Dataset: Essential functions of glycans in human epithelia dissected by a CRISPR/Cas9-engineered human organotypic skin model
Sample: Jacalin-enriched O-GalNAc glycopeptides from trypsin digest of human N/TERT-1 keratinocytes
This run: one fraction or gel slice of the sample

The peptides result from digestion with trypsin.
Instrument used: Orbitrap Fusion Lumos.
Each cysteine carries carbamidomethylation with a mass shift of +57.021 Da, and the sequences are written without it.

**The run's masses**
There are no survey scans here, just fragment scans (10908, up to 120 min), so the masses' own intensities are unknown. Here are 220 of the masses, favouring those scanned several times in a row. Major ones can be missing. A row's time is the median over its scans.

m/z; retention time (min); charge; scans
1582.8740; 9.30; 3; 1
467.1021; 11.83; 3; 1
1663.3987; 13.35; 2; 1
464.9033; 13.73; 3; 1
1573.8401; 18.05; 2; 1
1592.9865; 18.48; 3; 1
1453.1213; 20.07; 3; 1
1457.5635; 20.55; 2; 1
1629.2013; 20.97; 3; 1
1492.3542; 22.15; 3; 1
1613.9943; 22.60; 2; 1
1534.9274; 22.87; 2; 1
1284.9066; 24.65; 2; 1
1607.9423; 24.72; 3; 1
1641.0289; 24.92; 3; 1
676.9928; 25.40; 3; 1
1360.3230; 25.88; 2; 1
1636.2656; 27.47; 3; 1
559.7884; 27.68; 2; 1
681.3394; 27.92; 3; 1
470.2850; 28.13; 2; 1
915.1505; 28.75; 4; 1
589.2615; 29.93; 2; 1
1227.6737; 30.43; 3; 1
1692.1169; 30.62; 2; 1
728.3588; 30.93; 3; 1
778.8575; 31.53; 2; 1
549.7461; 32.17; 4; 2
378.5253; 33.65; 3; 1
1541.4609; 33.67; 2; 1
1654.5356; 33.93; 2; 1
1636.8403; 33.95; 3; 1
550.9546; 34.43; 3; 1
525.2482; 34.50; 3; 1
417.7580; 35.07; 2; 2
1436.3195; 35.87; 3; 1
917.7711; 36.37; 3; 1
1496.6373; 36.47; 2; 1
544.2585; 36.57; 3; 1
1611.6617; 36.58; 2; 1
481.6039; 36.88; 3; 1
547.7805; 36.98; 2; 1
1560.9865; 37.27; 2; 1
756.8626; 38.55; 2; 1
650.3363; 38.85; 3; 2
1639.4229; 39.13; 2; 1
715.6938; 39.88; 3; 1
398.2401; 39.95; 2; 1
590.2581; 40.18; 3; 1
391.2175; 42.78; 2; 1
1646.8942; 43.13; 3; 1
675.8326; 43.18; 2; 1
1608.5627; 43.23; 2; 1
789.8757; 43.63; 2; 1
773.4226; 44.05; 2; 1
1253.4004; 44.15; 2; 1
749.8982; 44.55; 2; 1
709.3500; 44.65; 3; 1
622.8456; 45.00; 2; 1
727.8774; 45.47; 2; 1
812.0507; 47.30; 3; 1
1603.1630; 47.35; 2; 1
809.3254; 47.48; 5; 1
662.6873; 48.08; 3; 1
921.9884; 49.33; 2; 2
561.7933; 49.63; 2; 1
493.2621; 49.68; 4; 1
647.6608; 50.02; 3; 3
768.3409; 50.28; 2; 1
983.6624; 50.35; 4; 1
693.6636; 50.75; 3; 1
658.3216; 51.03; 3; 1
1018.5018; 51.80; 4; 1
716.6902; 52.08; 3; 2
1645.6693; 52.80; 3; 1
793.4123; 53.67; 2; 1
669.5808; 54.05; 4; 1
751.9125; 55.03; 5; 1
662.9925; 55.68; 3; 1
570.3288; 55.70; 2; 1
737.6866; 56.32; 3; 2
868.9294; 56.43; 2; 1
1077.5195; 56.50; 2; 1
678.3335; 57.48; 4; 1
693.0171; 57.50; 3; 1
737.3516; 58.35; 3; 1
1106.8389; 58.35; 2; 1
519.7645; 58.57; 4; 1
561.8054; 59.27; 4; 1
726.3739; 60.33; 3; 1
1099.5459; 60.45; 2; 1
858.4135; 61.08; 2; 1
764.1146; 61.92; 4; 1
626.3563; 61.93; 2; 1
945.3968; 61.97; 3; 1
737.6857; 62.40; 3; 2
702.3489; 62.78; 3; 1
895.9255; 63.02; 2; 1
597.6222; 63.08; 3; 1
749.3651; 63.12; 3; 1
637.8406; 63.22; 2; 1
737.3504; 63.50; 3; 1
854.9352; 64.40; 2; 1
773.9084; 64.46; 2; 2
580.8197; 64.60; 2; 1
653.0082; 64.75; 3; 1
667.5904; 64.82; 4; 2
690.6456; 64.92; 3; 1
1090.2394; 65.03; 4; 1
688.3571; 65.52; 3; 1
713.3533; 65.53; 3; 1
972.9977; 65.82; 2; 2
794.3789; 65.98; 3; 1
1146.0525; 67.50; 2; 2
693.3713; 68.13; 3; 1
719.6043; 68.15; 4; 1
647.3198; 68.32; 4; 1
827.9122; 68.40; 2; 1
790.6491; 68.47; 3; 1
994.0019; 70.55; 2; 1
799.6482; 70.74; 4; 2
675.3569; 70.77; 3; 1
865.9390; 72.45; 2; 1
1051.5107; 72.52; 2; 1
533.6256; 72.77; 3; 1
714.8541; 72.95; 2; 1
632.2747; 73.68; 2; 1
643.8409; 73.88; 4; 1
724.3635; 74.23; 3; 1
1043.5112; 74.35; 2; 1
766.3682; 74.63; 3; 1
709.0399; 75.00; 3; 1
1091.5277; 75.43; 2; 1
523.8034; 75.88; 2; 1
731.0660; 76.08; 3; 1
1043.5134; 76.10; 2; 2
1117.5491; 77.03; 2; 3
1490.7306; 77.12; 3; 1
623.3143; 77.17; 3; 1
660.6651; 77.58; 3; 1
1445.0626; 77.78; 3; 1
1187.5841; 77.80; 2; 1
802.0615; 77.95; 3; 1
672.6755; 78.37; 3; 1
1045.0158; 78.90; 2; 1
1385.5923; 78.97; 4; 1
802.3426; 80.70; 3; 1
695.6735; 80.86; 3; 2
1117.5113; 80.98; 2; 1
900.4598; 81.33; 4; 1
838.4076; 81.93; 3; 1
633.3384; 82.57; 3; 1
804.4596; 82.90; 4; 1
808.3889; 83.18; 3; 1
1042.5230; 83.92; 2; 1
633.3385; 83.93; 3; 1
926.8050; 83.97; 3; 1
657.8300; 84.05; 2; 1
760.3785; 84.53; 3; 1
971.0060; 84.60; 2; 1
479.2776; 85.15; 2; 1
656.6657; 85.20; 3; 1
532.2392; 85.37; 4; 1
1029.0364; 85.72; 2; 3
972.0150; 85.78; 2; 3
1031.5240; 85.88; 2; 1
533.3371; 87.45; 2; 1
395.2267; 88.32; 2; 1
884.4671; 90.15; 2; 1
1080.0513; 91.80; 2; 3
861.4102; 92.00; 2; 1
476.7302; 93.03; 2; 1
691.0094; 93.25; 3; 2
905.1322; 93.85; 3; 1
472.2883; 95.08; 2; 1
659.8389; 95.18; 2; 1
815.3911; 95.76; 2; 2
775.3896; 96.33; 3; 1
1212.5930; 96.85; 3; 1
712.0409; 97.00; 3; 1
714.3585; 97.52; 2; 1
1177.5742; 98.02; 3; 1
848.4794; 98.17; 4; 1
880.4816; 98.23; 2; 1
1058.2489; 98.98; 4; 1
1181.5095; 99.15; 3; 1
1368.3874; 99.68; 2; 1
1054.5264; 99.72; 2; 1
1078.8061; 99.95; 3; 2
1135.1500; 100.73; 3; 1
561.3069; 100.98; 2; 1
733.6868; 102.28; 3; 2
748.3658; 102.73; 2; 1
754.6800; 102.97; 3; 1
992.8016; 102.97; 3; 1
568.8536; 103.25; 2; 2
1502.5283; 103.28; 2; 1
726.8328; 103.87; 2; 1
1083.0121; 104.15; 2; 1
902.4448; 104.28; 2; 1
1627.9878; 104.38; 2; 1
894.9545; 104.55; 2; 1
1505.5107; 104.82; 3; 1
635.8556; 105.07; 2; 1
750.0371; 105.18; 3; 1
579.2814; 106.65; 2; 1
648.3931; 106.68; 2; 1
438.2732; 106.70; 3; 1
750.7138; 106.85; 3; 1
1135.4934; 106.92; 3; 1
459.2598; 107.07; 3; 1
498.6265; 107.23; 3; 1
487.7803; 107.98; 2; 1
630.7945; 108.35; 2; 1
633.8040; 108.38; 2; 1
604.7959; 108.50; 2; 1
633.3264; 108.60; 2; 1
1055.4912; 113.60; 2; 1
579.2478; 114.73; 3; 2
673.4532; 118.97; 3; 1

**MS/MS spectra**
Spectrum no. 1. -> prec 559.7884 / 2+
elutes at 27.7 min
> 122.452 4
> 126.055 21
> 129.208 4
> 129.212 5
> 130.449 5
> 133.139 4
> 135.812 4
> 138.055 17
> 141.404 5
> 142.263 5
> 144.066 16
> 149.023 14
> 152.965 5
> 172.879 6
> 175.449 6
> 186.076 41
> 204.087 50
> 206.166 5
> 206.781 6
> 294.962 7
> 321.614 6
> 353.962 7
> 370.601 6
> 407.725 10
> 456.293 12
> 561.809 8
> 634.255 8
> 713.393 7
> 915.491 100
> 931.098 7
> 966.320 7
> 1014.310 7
Possible sequences:
- TTQEPLAR with O-linked sugar of composition HexNAc1 (+203.079 Da); the site is not settled	0.90
Protein: Amyloid-beta precursor protein (APP, P05067)
Peak labels:
ion	m/z
HexNAc fragment oxonium	138.055
HexNAc fragment oxonium	144.066
HexNAc-H2O oxonium	186.076
HexNAc oxonium	204.087
y7++	407.725
y4	456.293
y6	713.393
Y0	915.491

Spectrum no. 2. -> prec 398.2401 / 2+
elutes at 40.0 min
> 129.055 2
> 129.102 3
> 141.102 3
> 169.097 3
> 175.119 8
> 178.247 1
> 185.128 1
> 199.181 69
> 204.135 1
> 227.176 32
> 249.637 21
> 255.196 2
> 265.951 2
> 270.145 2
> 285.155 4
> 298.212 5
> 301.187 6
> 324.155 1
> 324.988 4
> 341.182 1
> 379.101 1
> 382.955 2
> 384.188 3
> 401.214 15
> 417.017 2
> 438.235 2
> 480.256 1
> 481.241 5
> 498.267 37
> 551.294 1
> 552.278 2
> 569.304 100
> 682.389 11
Possible sequences:
- IIAPPER	0.95
Protein: Actin, cytoplasmic 2 (ACTG1, P63261) (or a close relative)
Peak labels:
ion	m/z
int. AP-CO	141.102
int. AP	169.097
y1	175.119
int. IA	185.128
a2	199.181
b2	227.176
y4++	249.637
y5++	285.155
b3	298.212
int. PPE	324.155
y3-NH3	384.188
y3	401.214
y4-H2O	480.256
y4-NH3	481.241
y4	498.267
y5-H2O	551.294
y5-NH3	552.278
y5	569.304
y6	682.389

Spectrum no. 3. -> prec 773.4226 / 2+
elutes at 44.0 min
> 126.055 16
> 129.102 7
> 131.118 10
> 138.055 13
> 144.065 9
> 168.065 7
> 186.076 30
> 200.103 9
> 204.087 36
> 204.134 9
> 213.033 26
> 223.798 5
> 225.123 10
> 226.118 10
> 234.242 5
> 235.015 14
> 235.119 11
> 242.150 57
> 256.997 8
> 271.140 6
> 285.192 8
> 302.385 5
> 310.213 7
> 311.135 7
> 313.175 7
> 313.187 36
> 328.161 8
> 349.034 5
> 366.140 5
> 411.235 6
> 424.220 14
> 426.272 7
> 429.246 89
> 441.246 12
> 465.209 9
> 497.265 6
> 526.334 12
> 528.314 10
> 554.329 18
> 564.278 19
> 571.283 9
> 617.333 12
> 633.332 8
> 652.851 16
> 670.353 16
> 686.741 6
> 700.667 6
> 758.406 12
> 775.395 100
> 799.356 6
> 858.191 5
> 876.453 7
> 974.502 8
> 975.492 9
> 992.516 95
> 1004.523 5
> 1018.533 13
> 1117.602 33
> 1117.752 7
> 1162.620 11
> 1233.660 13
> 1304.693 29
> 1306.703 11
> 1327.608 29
Possible sequences:
- LQAAGLPHTEVPQGK	0.99
Protein: Golgi membrane protein 1 (GOLM1, Q8NBJ4)
Peak labels:
ion	m/z
y1-H2O	129.102
int. QA	200.103
y2	204.134
b2-NH3	225.123
int. PQ	226.118
int. PH	235.119
b2	242.150
int. QAA	271.140
a3	285.192
b3	313.187
int. QAAG	328.161
y4-H2O	411.235
b5-NH3	424.220
y4	429.246
b5	441.246
int. PHTE	465.209
a6	526.334
y5	528.314
b6	554.329
int. PHTEV	564.278
y12++	617.333
y13++	652.851
y7	758.406
y9-H2O	974.502
y9-NH3	975.492
y9	992.516
b10	1018.533
b11	1117.602
y11	1162.620
y12	1233.660
y13	1304.693

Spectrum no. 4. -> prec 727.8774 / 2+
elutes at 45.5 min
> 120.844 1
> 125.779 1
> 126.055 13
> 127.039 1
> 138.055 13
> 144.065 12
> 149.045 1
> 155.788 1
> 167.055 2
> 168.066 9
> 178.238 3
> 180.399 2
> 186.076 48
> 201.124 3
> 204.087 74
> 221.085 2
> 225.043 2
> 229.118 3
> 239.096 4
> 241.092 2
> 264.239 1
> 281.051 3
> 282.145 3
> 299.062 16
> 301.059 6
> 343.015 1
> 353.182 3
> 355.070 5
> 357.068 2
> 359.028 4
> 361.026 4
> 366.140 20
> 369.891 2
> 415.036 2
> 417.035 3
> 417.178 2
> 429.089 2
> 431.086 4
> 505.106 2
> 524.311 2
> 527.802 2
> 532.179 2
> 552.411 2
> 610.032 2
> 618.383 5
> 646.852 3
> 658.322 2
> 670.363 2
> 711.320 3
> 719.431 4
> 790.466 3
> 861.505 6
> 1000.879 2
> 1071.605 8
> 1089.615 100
Possible sequences:
- EVAATGTSILK, carrying O-linked sugar of composition HexNAc1Hex1 (+365.132 Da) at an undetermined site	0.90
Protein: Solute carrier family 38 member 10 (SLC38A10, Q9HBR0)
Peak labels:
ion	m/z
HexNAc fragment oxonium	138.055
HexNAc fragment oxonium	144.065
HexNAc-2H2O oxonium	168.066
HexNAc-H2O oxonium	186.076
a2	201.124
HexNAc oxonium	204.087
b2	229.118
b3-H2O	282.145
b4-H2O	353.182
HexHexNAc oxonium	366.140
y6	618.383
Y1++	646.852
y7	719.431
y8	790.466
y9	861.505
Y0	1089.615

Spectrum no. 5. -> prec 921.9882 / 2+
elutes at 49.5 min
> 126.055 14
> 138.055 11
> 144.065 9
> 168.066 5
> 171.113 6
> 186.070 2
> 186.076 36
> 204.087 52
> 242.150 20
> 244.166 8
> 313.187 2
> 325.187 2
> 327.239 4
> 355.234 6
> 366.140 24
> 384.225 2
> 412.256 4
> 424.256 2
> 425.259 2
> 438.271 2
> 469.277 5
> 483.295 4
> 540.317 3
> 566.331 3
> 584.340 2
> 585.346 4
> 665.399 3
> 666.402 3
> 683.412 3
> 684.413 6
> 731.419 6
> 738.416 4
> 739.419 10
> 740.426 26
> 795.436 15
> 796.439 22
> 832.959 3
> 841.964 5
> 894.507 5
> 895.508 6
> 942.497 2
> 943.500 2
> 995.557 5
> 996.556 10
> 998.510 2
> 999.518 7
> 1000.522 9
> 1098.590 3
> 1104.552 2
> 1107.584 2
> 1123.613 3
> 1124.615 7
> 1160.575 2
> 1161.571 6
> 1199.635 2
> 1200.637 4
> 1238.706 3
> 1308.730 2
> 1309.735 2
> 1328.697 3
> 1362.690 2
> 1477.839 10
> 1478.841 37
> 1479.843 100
Possible sequences:
- VAALQTVGPTAGPAPK with O-linked sugar of composition HexNAc1Hex1 (+365.132 Da) (unlocalised)	0.90
Protein: Uncharacterized protein KIAA2013 (KIAA2013, Q8IYS2)
Peak labels:
ion	m/z
HexNAc fragment oxonium	138.055
HexNAc fragment oxonium	144.065
HexNAc-2H2O oxonium	168.066
b2	171.113
HexNAc-H2O oxonium	186.076
HexNAc oxonium	204.087
b3	242.150
y2	244.166
int. ALQ	313.187
a4	327.239
b4	355.234
HexHexNAc oxonium	366.140
int. AALQ	384.225
y4	412.256
y5	469.277
b5	483.295
y6	540.317
b6-H2O	566.331
b6	584.340
b7-H2O	665.399
b7	683.412
y8	738.416
Y0++	739.419
b8	740.426
y9	795.436
y10	894.507
y11	995.557
y12	1123.613
Y0	1477.839

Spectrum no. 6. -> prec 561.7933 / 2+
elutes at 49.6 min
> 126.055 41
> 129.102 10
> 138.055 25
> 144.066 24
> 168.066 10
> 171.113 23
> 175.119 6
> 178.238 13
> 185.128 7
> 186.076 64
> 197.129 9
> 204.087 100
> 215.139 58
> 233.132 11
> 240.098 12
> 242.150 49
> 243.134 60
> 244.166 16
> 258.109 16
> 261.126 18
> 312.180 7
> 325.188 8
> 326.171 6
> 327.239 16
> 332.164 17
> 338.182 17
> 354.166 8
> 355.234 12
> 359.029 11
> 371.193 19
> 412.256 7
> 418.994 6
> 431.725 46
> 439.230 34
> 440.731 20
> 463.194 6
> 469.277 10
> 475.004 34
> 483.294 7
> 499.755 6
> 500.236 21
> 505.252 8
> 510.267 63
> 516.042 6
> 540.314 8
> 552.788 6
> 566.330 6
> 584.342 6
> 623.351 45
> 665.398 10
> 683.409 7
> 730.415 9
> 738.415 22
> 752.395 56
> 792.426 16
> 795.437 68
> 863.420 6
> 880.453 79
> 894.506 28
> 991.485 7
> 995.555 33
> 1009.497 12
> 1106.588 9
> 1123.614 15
Possible sequences:
- LEQEIATYR	0.99
Protein: Keratin, type I cytoskeletal 14 (KRT14, P02533) (or a close relative)
Peak labels:
ion	m/z
y1	175.119
int. IA	185.128
a2	215.139
int. EQ-H2O	240.098
b2	243.134
int. EQ	258.109
y5++	312.180
y2	338.182
b3-NH3	354.166
b3	371.193
y7-H2O++	431.725
y3	439.230
y7++	440.731
b4	500.236
y8++	505.252
y4	510.267
parent-H2O++	552.788
y5	623.351
y6	752.395
y7-NH3	863.420
y7	880.453
y8-H2O	991.485
y8	1009.497

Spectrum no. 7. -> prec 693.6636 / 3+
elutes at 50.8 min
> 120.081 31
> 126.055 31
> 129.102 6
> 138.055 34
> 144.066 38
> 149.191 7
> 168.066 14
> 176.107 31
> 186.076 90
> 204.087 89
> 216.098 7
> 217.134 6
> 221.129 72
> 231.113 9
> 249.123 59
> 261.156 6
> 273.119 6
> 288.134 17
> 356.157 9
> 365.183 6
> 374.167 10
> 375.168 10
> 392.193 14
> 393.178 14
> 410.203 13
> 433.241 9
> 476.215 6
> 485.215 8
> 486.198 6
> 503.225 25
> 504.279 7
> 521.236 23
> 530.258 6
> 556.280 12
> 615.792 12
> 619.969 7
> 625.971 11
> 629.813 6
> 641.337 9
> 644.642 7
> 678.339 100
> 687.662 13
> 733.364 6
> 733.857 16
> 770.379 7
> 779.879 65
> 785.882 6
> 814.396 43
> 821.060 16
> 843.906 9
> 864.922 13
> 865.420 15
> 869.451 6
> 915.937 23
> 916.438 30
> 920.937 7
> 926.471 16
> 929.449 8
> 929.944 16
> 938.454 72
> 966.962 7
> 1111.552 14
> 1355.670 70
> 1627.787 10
Possible sequences:
- FTGSQPFGQGVEHATANK and O-linked sugar of composition HexNAc1 (+203.079 Da), position not fixed by the fragments	0.90
Protein: Thrombospondin-1 (THBS1, P07996)
Peak labels:
ion	m/z
imm F	120.081
y1-H2O	129.102
HexNAc fragment oxonium	138.055
HexNAc fragment oxonium	144.066
HexNAc-2H2O oxonium	168.066
HexNAc-H2O oxonium	186.076
HexNAc oxonium	204.087
int. SQ	216.098
a2	221.129
b2-H2O	231.113
b2	249.123
y2	261.156
int. GSQ	273.119
b3-H2O	288.134
a4	365.183
int. TGSQ	374.167
b4-H2O	375.168
b4	393.178
y4	433.241
b5-H2O	503.225
y5	504.279
b5	521.236
y11++	556.280
Y0+++	625.971
y12++	629.813
y6	641.337
y13++	678.339
y14-H2O++	733.364
y14-NH3++	733.857
y7	770.379
y15++	785.882
y16++	814.396
y17++	864.922
y17++ iso1	865.420
y8	869.451
y9	926.471
Y0++	938.454
y11	1111.552
y13	1355.670
y16	1627.787

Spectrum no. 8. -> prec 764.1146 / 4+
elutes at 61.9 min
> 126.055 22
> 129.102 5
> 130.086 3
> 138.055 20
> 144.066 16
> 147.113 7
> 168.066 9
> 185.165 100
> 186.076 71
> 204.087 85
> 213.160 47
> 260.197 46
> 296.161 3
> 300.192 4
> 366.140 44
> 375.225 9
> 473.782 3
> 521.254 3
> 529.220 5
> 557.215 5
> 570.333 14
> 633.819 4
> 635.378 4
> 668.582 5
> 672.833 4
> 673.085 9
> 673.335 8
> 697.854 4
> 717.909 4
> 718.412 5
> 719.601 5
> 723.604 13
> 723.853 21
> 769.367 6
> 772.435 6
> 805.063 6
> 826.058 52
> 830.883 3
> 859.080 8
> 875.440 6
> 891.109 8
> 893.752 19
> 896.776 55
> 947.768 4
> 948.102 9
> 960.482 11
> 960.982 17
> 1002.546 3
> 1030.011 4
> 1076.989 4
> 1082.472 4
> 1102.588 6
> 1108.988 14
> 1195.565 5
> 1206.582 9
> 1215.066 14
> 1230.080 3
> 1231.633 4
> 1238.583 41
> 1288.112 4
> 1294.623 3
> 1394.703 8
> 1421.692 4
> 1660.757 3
Possible sequences:
- LVSGM[Oxidation]QHPGSAGGVYETTQHFIDIK, carrying O-linked sugar of composition HexNAc1Hex1 (+365.132 Da) at an undetermined site	0.90
Protein: Protein ERGIC-53 (LMAN1, P49257)
Peak labels:
ion	m/z
y1-H2O	129.102
y1-NH3	130.086
HexNAc fragment oxonium	138.055
HexNAc fragment oxonium	144.066
y1	147.113
HexNAc-2H2O oxonium	168.066
a2	185.165
HexNAc-H2O oxonium	186.076
HexNAc oxonium	204.087
b2	213.160
y2	260.197
b3	300.192
HexHexNAc oxonium	366.140
y3	375.225
y5	635.378
Y0++++	672.833
Y0++++ iso1	673.085
Y0++++ iso2	673.335
y11++	697.854
Y1++++	723.604
Y1++++ iso1	723.853
b7	769.367
y6	772.435
y23+++	826.058
y24+++	859.080
Y0+++	896.776
y18++	960.482
y18++ iso1	960.982
y9	1102.588
b13	1195.565
y23-CH4SO++	1206.582
b23++	1215.066
y23-NH3++	1230.080
y10	1231.633
y23++	1238.583
y24++	1288.112
b14	1294.623
y11	1394.703

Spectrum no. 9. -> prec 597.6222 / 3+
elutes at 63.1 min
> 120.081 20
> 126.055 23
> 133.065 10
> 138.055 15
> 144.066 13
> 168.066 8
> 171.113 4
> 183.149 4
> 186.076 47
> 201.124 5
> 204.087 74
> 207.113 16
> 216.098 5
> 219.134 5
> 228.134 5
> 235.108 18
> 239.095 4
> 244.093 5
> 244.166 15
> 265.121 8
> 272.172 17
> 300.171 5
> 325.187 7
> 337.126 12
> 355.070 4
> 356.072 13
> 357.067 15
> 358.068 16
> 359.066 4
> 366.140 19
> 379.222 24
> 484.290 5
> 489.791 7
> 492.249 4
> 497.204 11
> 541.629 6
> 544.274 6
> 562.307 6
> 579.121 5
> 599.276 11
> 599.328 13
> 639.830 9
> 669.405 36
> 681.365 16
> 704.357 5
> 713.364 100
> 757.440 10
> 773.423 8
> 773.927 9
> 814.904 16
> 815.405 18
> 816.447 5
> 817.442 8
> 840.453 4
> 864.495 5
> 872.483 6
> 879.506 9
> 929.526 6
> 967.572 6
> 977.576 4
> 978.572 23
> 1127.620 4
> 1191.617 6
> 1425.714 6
Possible sequences:
- FSFDIM[Oxidation]PTARPK and O-linked sugar of composition HexNAc1Hex1 (+365.132 Da), position not fixed by the fragments	0.90
Protein: Reticulon-4 receptor-like 1 (RTN4RL1, Q86UN2)
Peak labels:
ion	m/z
imm F	120.081
HexNAc fragment oxonium	138.055
HexNAc fragment oxonium	144.066
HexNAc-2H2O oxonium	168.066
HexNAc-H2O oxonium	186.076
HexNAc oxonium	204.087
a2	207.113
b2	235.108
y2	244.166
HexHexNAc oxonium	366.140
b4	497.204
y11++	639.830
y6	669.405
Y0++	713.364
Y1++	814.904
Y1++ iso1	815.405
y7	816.447
y8	929.526
y10-CH4SO	1127.620
y10	1191.617
Y0	1425.714

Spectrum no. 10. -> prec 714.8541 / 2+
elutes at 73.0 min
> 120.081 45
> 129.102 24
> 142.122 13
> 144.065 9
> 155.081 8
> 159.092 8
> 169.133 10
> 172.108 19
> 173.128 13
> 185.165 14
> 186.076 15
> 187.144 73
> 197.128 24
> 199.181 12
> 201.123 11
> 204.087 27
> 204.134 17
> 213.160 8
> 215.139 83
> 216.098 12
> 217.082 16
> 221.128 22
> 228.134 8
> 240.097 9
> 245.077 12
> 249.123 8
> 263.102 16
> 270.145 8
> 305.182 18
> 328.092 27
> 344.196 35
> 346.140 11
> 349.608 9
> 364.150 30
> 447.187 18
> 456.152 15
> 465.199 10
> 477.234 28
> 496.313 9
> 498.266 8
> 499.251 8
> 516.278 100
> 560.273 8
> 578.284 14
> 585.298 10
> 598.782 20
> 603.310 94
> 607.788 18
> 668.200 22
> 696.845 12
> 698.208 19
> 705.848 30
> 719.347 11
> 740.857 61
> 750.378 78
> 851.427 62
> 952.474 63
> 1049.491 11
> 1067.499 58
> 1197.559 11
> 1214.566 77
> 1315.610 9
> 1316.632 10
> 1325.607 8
Possible sequences:
- LTFDTTFSPNTGK	0.99
Protein: Non-selective voltage-gated ion channel VDAC2 (VDAC2, P45880)
Peak labels:
ion	m/z
imm F	120.081
y1-H2O	129.102
a2	187.144
b2-H2O	197.128
y2	204.134
b2	215.139
int. NT	216.098
int. DT	217.082
int. TF-CO	221.128
int. TF	249.123
int. FD	263.102
y3	305.182
b3-H2O	344.196
int. TFD-H2O	346.140
int. TFD	364.150
int. TFDT	465.199
b4	477.234
y5-H2O	498.266
y5-NH3	499.251
y5	516.278
b5-H2O	560.273
b5	578.284
y6-H2O	585.298
y11-H2O++	598.782
y6	603.310
y11++	607.788
parent-H2O++	705.848
y7	750.378
y8	851.427
y9	952.474
y10-H2O	1049.491
y10	1067.499
y11	1214.566
y12	1315.610

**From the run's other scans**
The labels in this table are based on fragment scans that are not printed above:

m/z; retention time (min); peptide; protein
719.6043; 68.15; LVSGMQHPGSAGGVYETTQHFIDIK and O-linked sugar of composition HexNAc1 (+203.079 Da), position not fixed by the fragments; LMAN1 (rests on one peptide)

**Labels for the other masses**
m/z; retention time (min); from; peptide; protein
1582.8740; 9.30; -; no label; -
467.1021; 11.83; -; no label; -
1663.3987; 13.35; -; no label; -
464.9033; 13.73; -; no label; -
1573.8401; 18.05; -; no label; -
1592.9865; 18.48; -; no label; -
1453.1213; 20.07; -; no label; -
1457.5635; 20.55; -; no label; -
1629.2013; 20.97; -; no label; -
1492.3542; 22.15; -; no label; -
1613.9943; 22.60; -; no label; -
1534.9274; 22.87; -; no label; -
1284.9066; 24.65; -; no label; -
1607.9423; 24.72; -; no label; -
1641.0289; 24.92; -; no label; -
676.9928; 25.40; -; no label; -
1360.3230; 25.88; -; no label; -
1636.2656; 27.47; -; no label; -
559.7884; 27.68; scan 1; TTQEPLAR, carrying O-linked sugar of composition HexNAc1 (+203.079 Da) at an undetermined site; APP
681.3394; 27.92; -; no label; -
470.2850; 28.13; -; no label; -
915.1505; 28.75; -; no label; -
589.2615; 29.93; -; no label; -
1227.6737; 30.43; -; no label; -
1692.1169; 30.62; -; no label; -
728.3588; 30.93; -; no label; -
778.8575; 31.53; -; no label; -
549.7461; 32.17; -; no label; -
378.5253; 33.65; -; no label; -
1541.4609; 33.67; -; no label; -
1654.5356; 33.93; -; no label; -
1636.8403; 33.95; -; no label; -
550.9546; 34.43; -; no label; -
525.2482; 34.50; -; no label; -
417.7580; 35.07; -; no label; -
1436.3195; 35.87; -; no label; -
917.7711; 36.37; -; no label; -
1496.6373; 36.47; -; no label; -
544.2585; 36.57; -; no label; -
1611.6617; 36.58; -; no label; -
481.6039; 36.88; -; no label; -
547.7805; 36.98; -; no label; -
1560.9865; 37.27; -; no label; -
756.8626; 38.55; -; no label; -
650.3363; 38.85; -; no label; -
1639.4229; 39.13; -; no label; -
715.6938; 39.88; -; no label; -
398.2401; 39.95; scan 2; IIAPPER; ACTG1 (or a close relative)
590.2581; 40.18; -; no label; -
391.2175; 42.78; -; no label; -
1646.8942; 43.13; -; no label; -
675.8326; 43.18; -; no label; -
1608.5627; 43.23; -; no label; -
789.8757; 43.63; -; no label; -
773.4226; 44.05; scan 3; LQAAGLPHTEVPQGK; GOLM1
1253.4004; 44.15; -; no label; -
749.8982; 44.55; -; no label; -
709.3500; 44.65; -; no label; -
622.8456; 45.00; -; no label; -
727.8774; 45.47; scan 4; EVAATGTSILK plus O-linked sugar of composition HexNAc1Hex1 (+365.132 Da), site not determined; SLC38A10
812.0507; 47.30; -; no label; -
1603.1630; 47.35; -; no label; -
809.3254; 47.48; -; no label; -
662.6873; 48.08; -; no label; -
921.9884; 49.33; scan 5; VAALQTVGPTAGPAPK, carrying O-linked sugar of composition HexNAc1Hex1 (+365.132 Da) at an undetermined site; KIAA2013
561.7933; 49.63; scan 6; LEQEIATYR; KRT14 (or a close relative)
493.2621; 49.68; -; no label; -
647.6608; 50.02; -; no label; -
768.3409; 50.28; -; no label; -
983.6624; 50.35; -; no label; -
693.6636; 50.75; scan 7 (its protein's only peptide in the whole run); FTGSQPFGQGVEHATANK with O-linked sugar of composition HexNAc1 (+203.079 Da) (unlocalised); THBS1 (rests on one peptide)
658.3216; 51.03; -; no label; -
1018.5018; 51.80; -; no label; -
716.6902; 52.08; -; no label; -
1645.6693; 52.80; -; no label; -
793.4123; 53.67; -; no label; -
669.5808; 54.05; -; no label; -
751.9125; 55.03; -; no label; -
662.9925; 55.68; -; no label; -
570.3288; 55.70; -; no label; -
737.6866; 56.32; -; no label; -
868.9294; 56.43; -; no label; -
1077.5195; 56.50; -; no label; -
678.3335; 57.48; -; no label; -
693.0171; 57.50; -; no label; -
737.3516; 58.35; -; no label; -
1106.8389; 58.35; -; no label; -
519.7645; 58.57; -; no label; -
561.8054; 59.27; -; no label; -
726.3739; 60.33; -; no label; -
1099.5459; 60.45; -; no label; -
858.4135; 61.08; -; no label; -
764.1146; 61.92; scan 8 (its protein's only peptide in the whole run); LVSGM[Oxidation]QHPGSAGGVYETTQHFIDIK and O-linked sugar of composition HexNAc1Hex1 (+365.132 Da), position not fixed by the fragments; LMAN1 (rests on one peptide)
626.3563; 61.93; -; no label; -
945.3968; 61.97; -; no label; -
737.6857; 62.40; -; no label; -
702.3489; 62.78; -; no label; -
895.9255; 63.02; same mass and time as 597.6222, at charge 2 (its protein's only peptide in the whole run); FSFDIM[Oxidation]PTARPK with O-linked sugar of composition HexNAc1Hex1 (+365.132 Da) (unlocalised); RTN4RL1 (rests on one peptide)
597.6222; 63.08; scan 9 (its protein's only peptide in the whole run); FSFDIM[Oxidation]PTARPK with O-linked sugar of composition HexNAc1Hex1 (+365.132 Da); the site is not settled; RTN4RL1 (rests on one peptide)
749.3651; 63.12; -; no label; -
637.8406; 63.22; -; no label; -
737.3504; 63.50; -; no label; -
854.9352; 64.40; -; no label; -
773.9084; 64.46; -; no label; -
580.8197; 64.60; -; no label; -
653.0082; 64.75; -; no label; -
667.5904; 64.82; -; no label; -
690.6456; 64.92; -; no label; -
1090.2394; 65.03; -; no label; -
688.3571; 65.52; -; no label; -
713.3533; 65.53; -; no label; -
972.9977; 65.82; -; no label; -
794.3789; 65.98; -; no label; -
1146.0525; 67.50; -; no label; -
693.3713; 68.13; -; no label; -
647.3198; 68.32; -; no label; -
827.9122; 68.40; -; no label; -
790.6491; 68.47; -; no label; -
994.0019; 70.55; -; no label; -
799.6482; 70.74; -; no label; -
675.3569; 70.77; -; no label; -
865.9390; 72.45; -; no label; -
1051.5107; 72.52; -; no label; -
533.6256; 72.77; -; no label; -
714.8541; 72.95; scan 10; LTFDTTFSPNTGK; VDAC2
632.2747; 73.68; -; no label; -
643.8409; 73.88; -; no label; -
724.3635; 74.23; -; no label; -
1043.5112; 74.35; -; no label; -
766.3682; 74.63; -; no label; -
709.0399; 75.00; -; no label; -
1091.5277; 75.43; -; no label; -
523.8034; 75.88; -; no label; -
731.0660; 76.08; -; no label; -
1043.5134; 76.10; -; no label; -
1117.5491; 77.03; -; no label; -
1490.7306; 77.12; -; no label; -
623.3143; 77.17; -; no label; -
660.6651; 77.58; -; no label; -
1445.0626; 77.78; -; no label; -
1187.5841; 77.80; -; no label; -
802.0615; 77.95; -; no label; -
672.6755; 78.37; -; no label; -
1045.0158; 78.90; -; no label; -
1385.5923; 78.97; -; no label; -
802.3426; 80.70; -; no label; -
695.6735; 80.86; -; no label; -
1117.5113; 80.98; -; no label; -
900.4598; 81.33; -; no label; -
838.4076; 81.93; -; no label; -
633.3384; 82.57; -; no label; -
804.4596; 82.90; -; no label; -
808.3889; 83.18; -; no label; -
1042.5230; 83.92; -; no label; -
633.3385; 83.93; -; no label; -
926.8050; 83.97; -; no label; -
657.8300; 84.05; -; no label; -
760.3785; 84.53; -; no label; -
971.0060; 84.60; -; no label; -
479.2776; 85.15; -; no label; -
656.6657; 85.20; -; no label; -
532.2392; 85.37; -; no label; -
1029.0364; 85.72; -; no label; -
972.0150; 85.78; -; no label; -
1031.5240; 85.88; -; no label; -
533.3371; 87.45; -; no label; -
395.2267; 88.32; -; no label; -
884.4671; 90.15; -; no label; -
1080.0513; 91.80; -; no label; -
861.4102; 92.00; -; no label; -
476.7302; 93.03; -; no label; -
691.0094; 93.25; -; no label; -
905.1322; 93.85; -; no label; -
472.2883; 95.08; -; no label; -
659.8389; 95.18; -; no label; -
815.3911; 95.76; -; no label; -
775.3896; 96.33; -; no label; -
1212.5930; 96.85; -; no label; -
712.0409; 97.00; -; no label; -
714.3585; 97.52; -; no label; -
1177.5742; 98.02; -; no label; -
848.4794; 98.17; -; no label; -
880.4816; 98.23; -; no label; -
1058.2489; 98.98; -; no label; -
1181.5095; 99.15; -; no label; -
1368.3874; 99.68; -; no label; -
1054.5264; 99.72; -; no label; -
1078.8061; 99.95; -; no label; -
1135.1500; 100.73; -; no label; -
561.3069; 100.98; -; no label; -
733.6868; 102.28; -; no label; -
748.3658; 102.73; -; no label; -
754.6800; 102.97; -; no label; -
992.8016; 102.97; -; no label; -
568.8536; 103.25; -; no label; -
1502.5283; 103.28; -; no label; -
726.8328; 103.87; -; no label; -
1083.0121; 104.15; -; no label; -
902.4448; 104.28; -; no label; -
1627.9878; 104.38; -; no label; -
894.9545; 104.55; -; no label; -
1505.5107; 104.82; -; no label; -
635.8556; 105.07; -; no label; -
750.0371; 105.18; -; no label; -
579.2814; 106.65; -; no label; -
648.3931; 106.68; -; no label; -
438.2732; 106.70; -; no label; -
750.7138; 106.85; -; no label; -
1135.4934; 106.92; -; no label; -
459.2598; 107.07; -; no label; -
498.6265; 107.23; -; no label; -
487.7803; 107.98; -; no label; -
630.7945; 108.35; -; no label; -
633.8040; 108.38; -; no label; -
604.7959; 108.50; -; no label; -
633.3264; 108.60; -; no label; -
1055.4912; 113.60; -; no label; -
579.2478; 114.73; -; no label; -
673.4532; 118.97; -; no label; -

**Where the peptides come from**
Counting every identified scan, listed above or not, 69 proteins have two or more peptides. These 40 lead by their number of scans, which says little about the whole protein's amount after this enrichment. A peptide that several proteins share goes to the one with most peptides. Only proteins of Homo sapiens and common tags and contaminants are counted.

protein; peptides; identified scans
Fibronectin (FN1, P02751); 9; 17
Keratin, type I cytoskeletal 14 (KRT14, P02533); 15; 16
Golgi integral membrane protein 4 (GOLIM4, O00461); 5; 16
Keratin, type II cytoskeletal 5 (KRT5, P13647); 15; 15
Prosaposin (PSAP, P07602); 3; 14
Nucleobindin-1 (NUCB1, Q02818); 2; 12
Actin, cytoplasmic 2 (ACTG1, P63261) (or a close relative); 7; 11
Polypeptide N-acetylgalactosaminyltransferase 2 (GALNT2, Q10471); 3; 11
Xylosyltransferase 2 (XYLT2, Q9H1B5); 3; 11
Hypoxia up-regulated protein 1 (HYOU1, Q9Y4L1); 7; 10
Alpha-1,3-mannosyl-glycoprotein 2-beta-N-acetylglucosaminyltransferase (MGAT1, P26572); 3; 10
Glucosidase 2 subunit beta (PRKCSH, P14314); 3; 10
Putative divalent cation/proton antiporter TMEM165 (TMEM165, Q9HC07); 2; 9
Transport and Golgi organization protein 1 homolog (MIA3, Q5JRA6); 3; 6
Discoidin, CUB and LCCL domain-containing protein 2 (DCBLD2, Q96PD2); 3; 6
Uncharacterized protein KIAA2013 (KIAA2013, Q8IYS2); 2; 6
Keratin, type II cytoskeletal 6A (KRT6A, P02538); 5; 5
Enolase 1 (ENO1, P00924, Saccharomyces cerevisiae), a common contaminant; 5; 5
Histone H2B type 3-B (H2BC26, Q8N257) (or a close relative); 4; 5
Endoplasmic reticulum chaperone BiP (HSPA5, P11021); 4; 5
Histone H4 (H4C1, P62805); 3; 5
Low-density lipoprotein receptor (LDLR, P01130); 3; 5
Golgi membrane protein 1 (GOLM1, Q8NBJ4); 2; 5
Amino acid transporter heavy chain SLC3A2 (SLC3A2, P08195); 4; 4
Keratin, type I cytoskeletal 17 (KRT17, Q04695); 4; 4
Laminin subunit alpha-3 (LAMA3, Q16787); 3; 4
Polypeptide N-acetylgalactosaminyltransferase 5 (GALNT5, Q7Z7M9); 3; 4
Galectin-1 (LGALS1, P09382); 3; 4
Serine protease 1 (PRSS1, P00760, Bos taurus), a common contaminant; 3; 4
Nucleobindin-2 (NUCB2, P80303); 2; 4
Desmoglein-3 (DSG3, P32926); 2; 4
Insulin-like growth factor-binding protein 7 (IGFBP7, Q16270); 2; 4
ATP synthase F(1) complex subunit beta, mitochondrial (ATP5F1B, P06576); 3; 3
Histone H2A type 1-A (H2AC1, Q96QV6) (or a close relative); 3; 3
Elongation factor 1-alpha 1 (EEF1A1, P68104) (or a close relative); 3; 3
Histone H1.4 (H1-4, P10412) (or a close relative); 3; 3
60 kDa heat shock protein, mitochondrial (HSPD1, P10809); 3; 3
Heterogeneous nuclear ribonucleoprotein M (HNRNPM, P52272); 3; 3
Matrix metalloproteinase-14 (MMP14, P50281); 3; 3
Protein-tyrosine sulfotransferase 2 (TPST2, O60704); 3; 3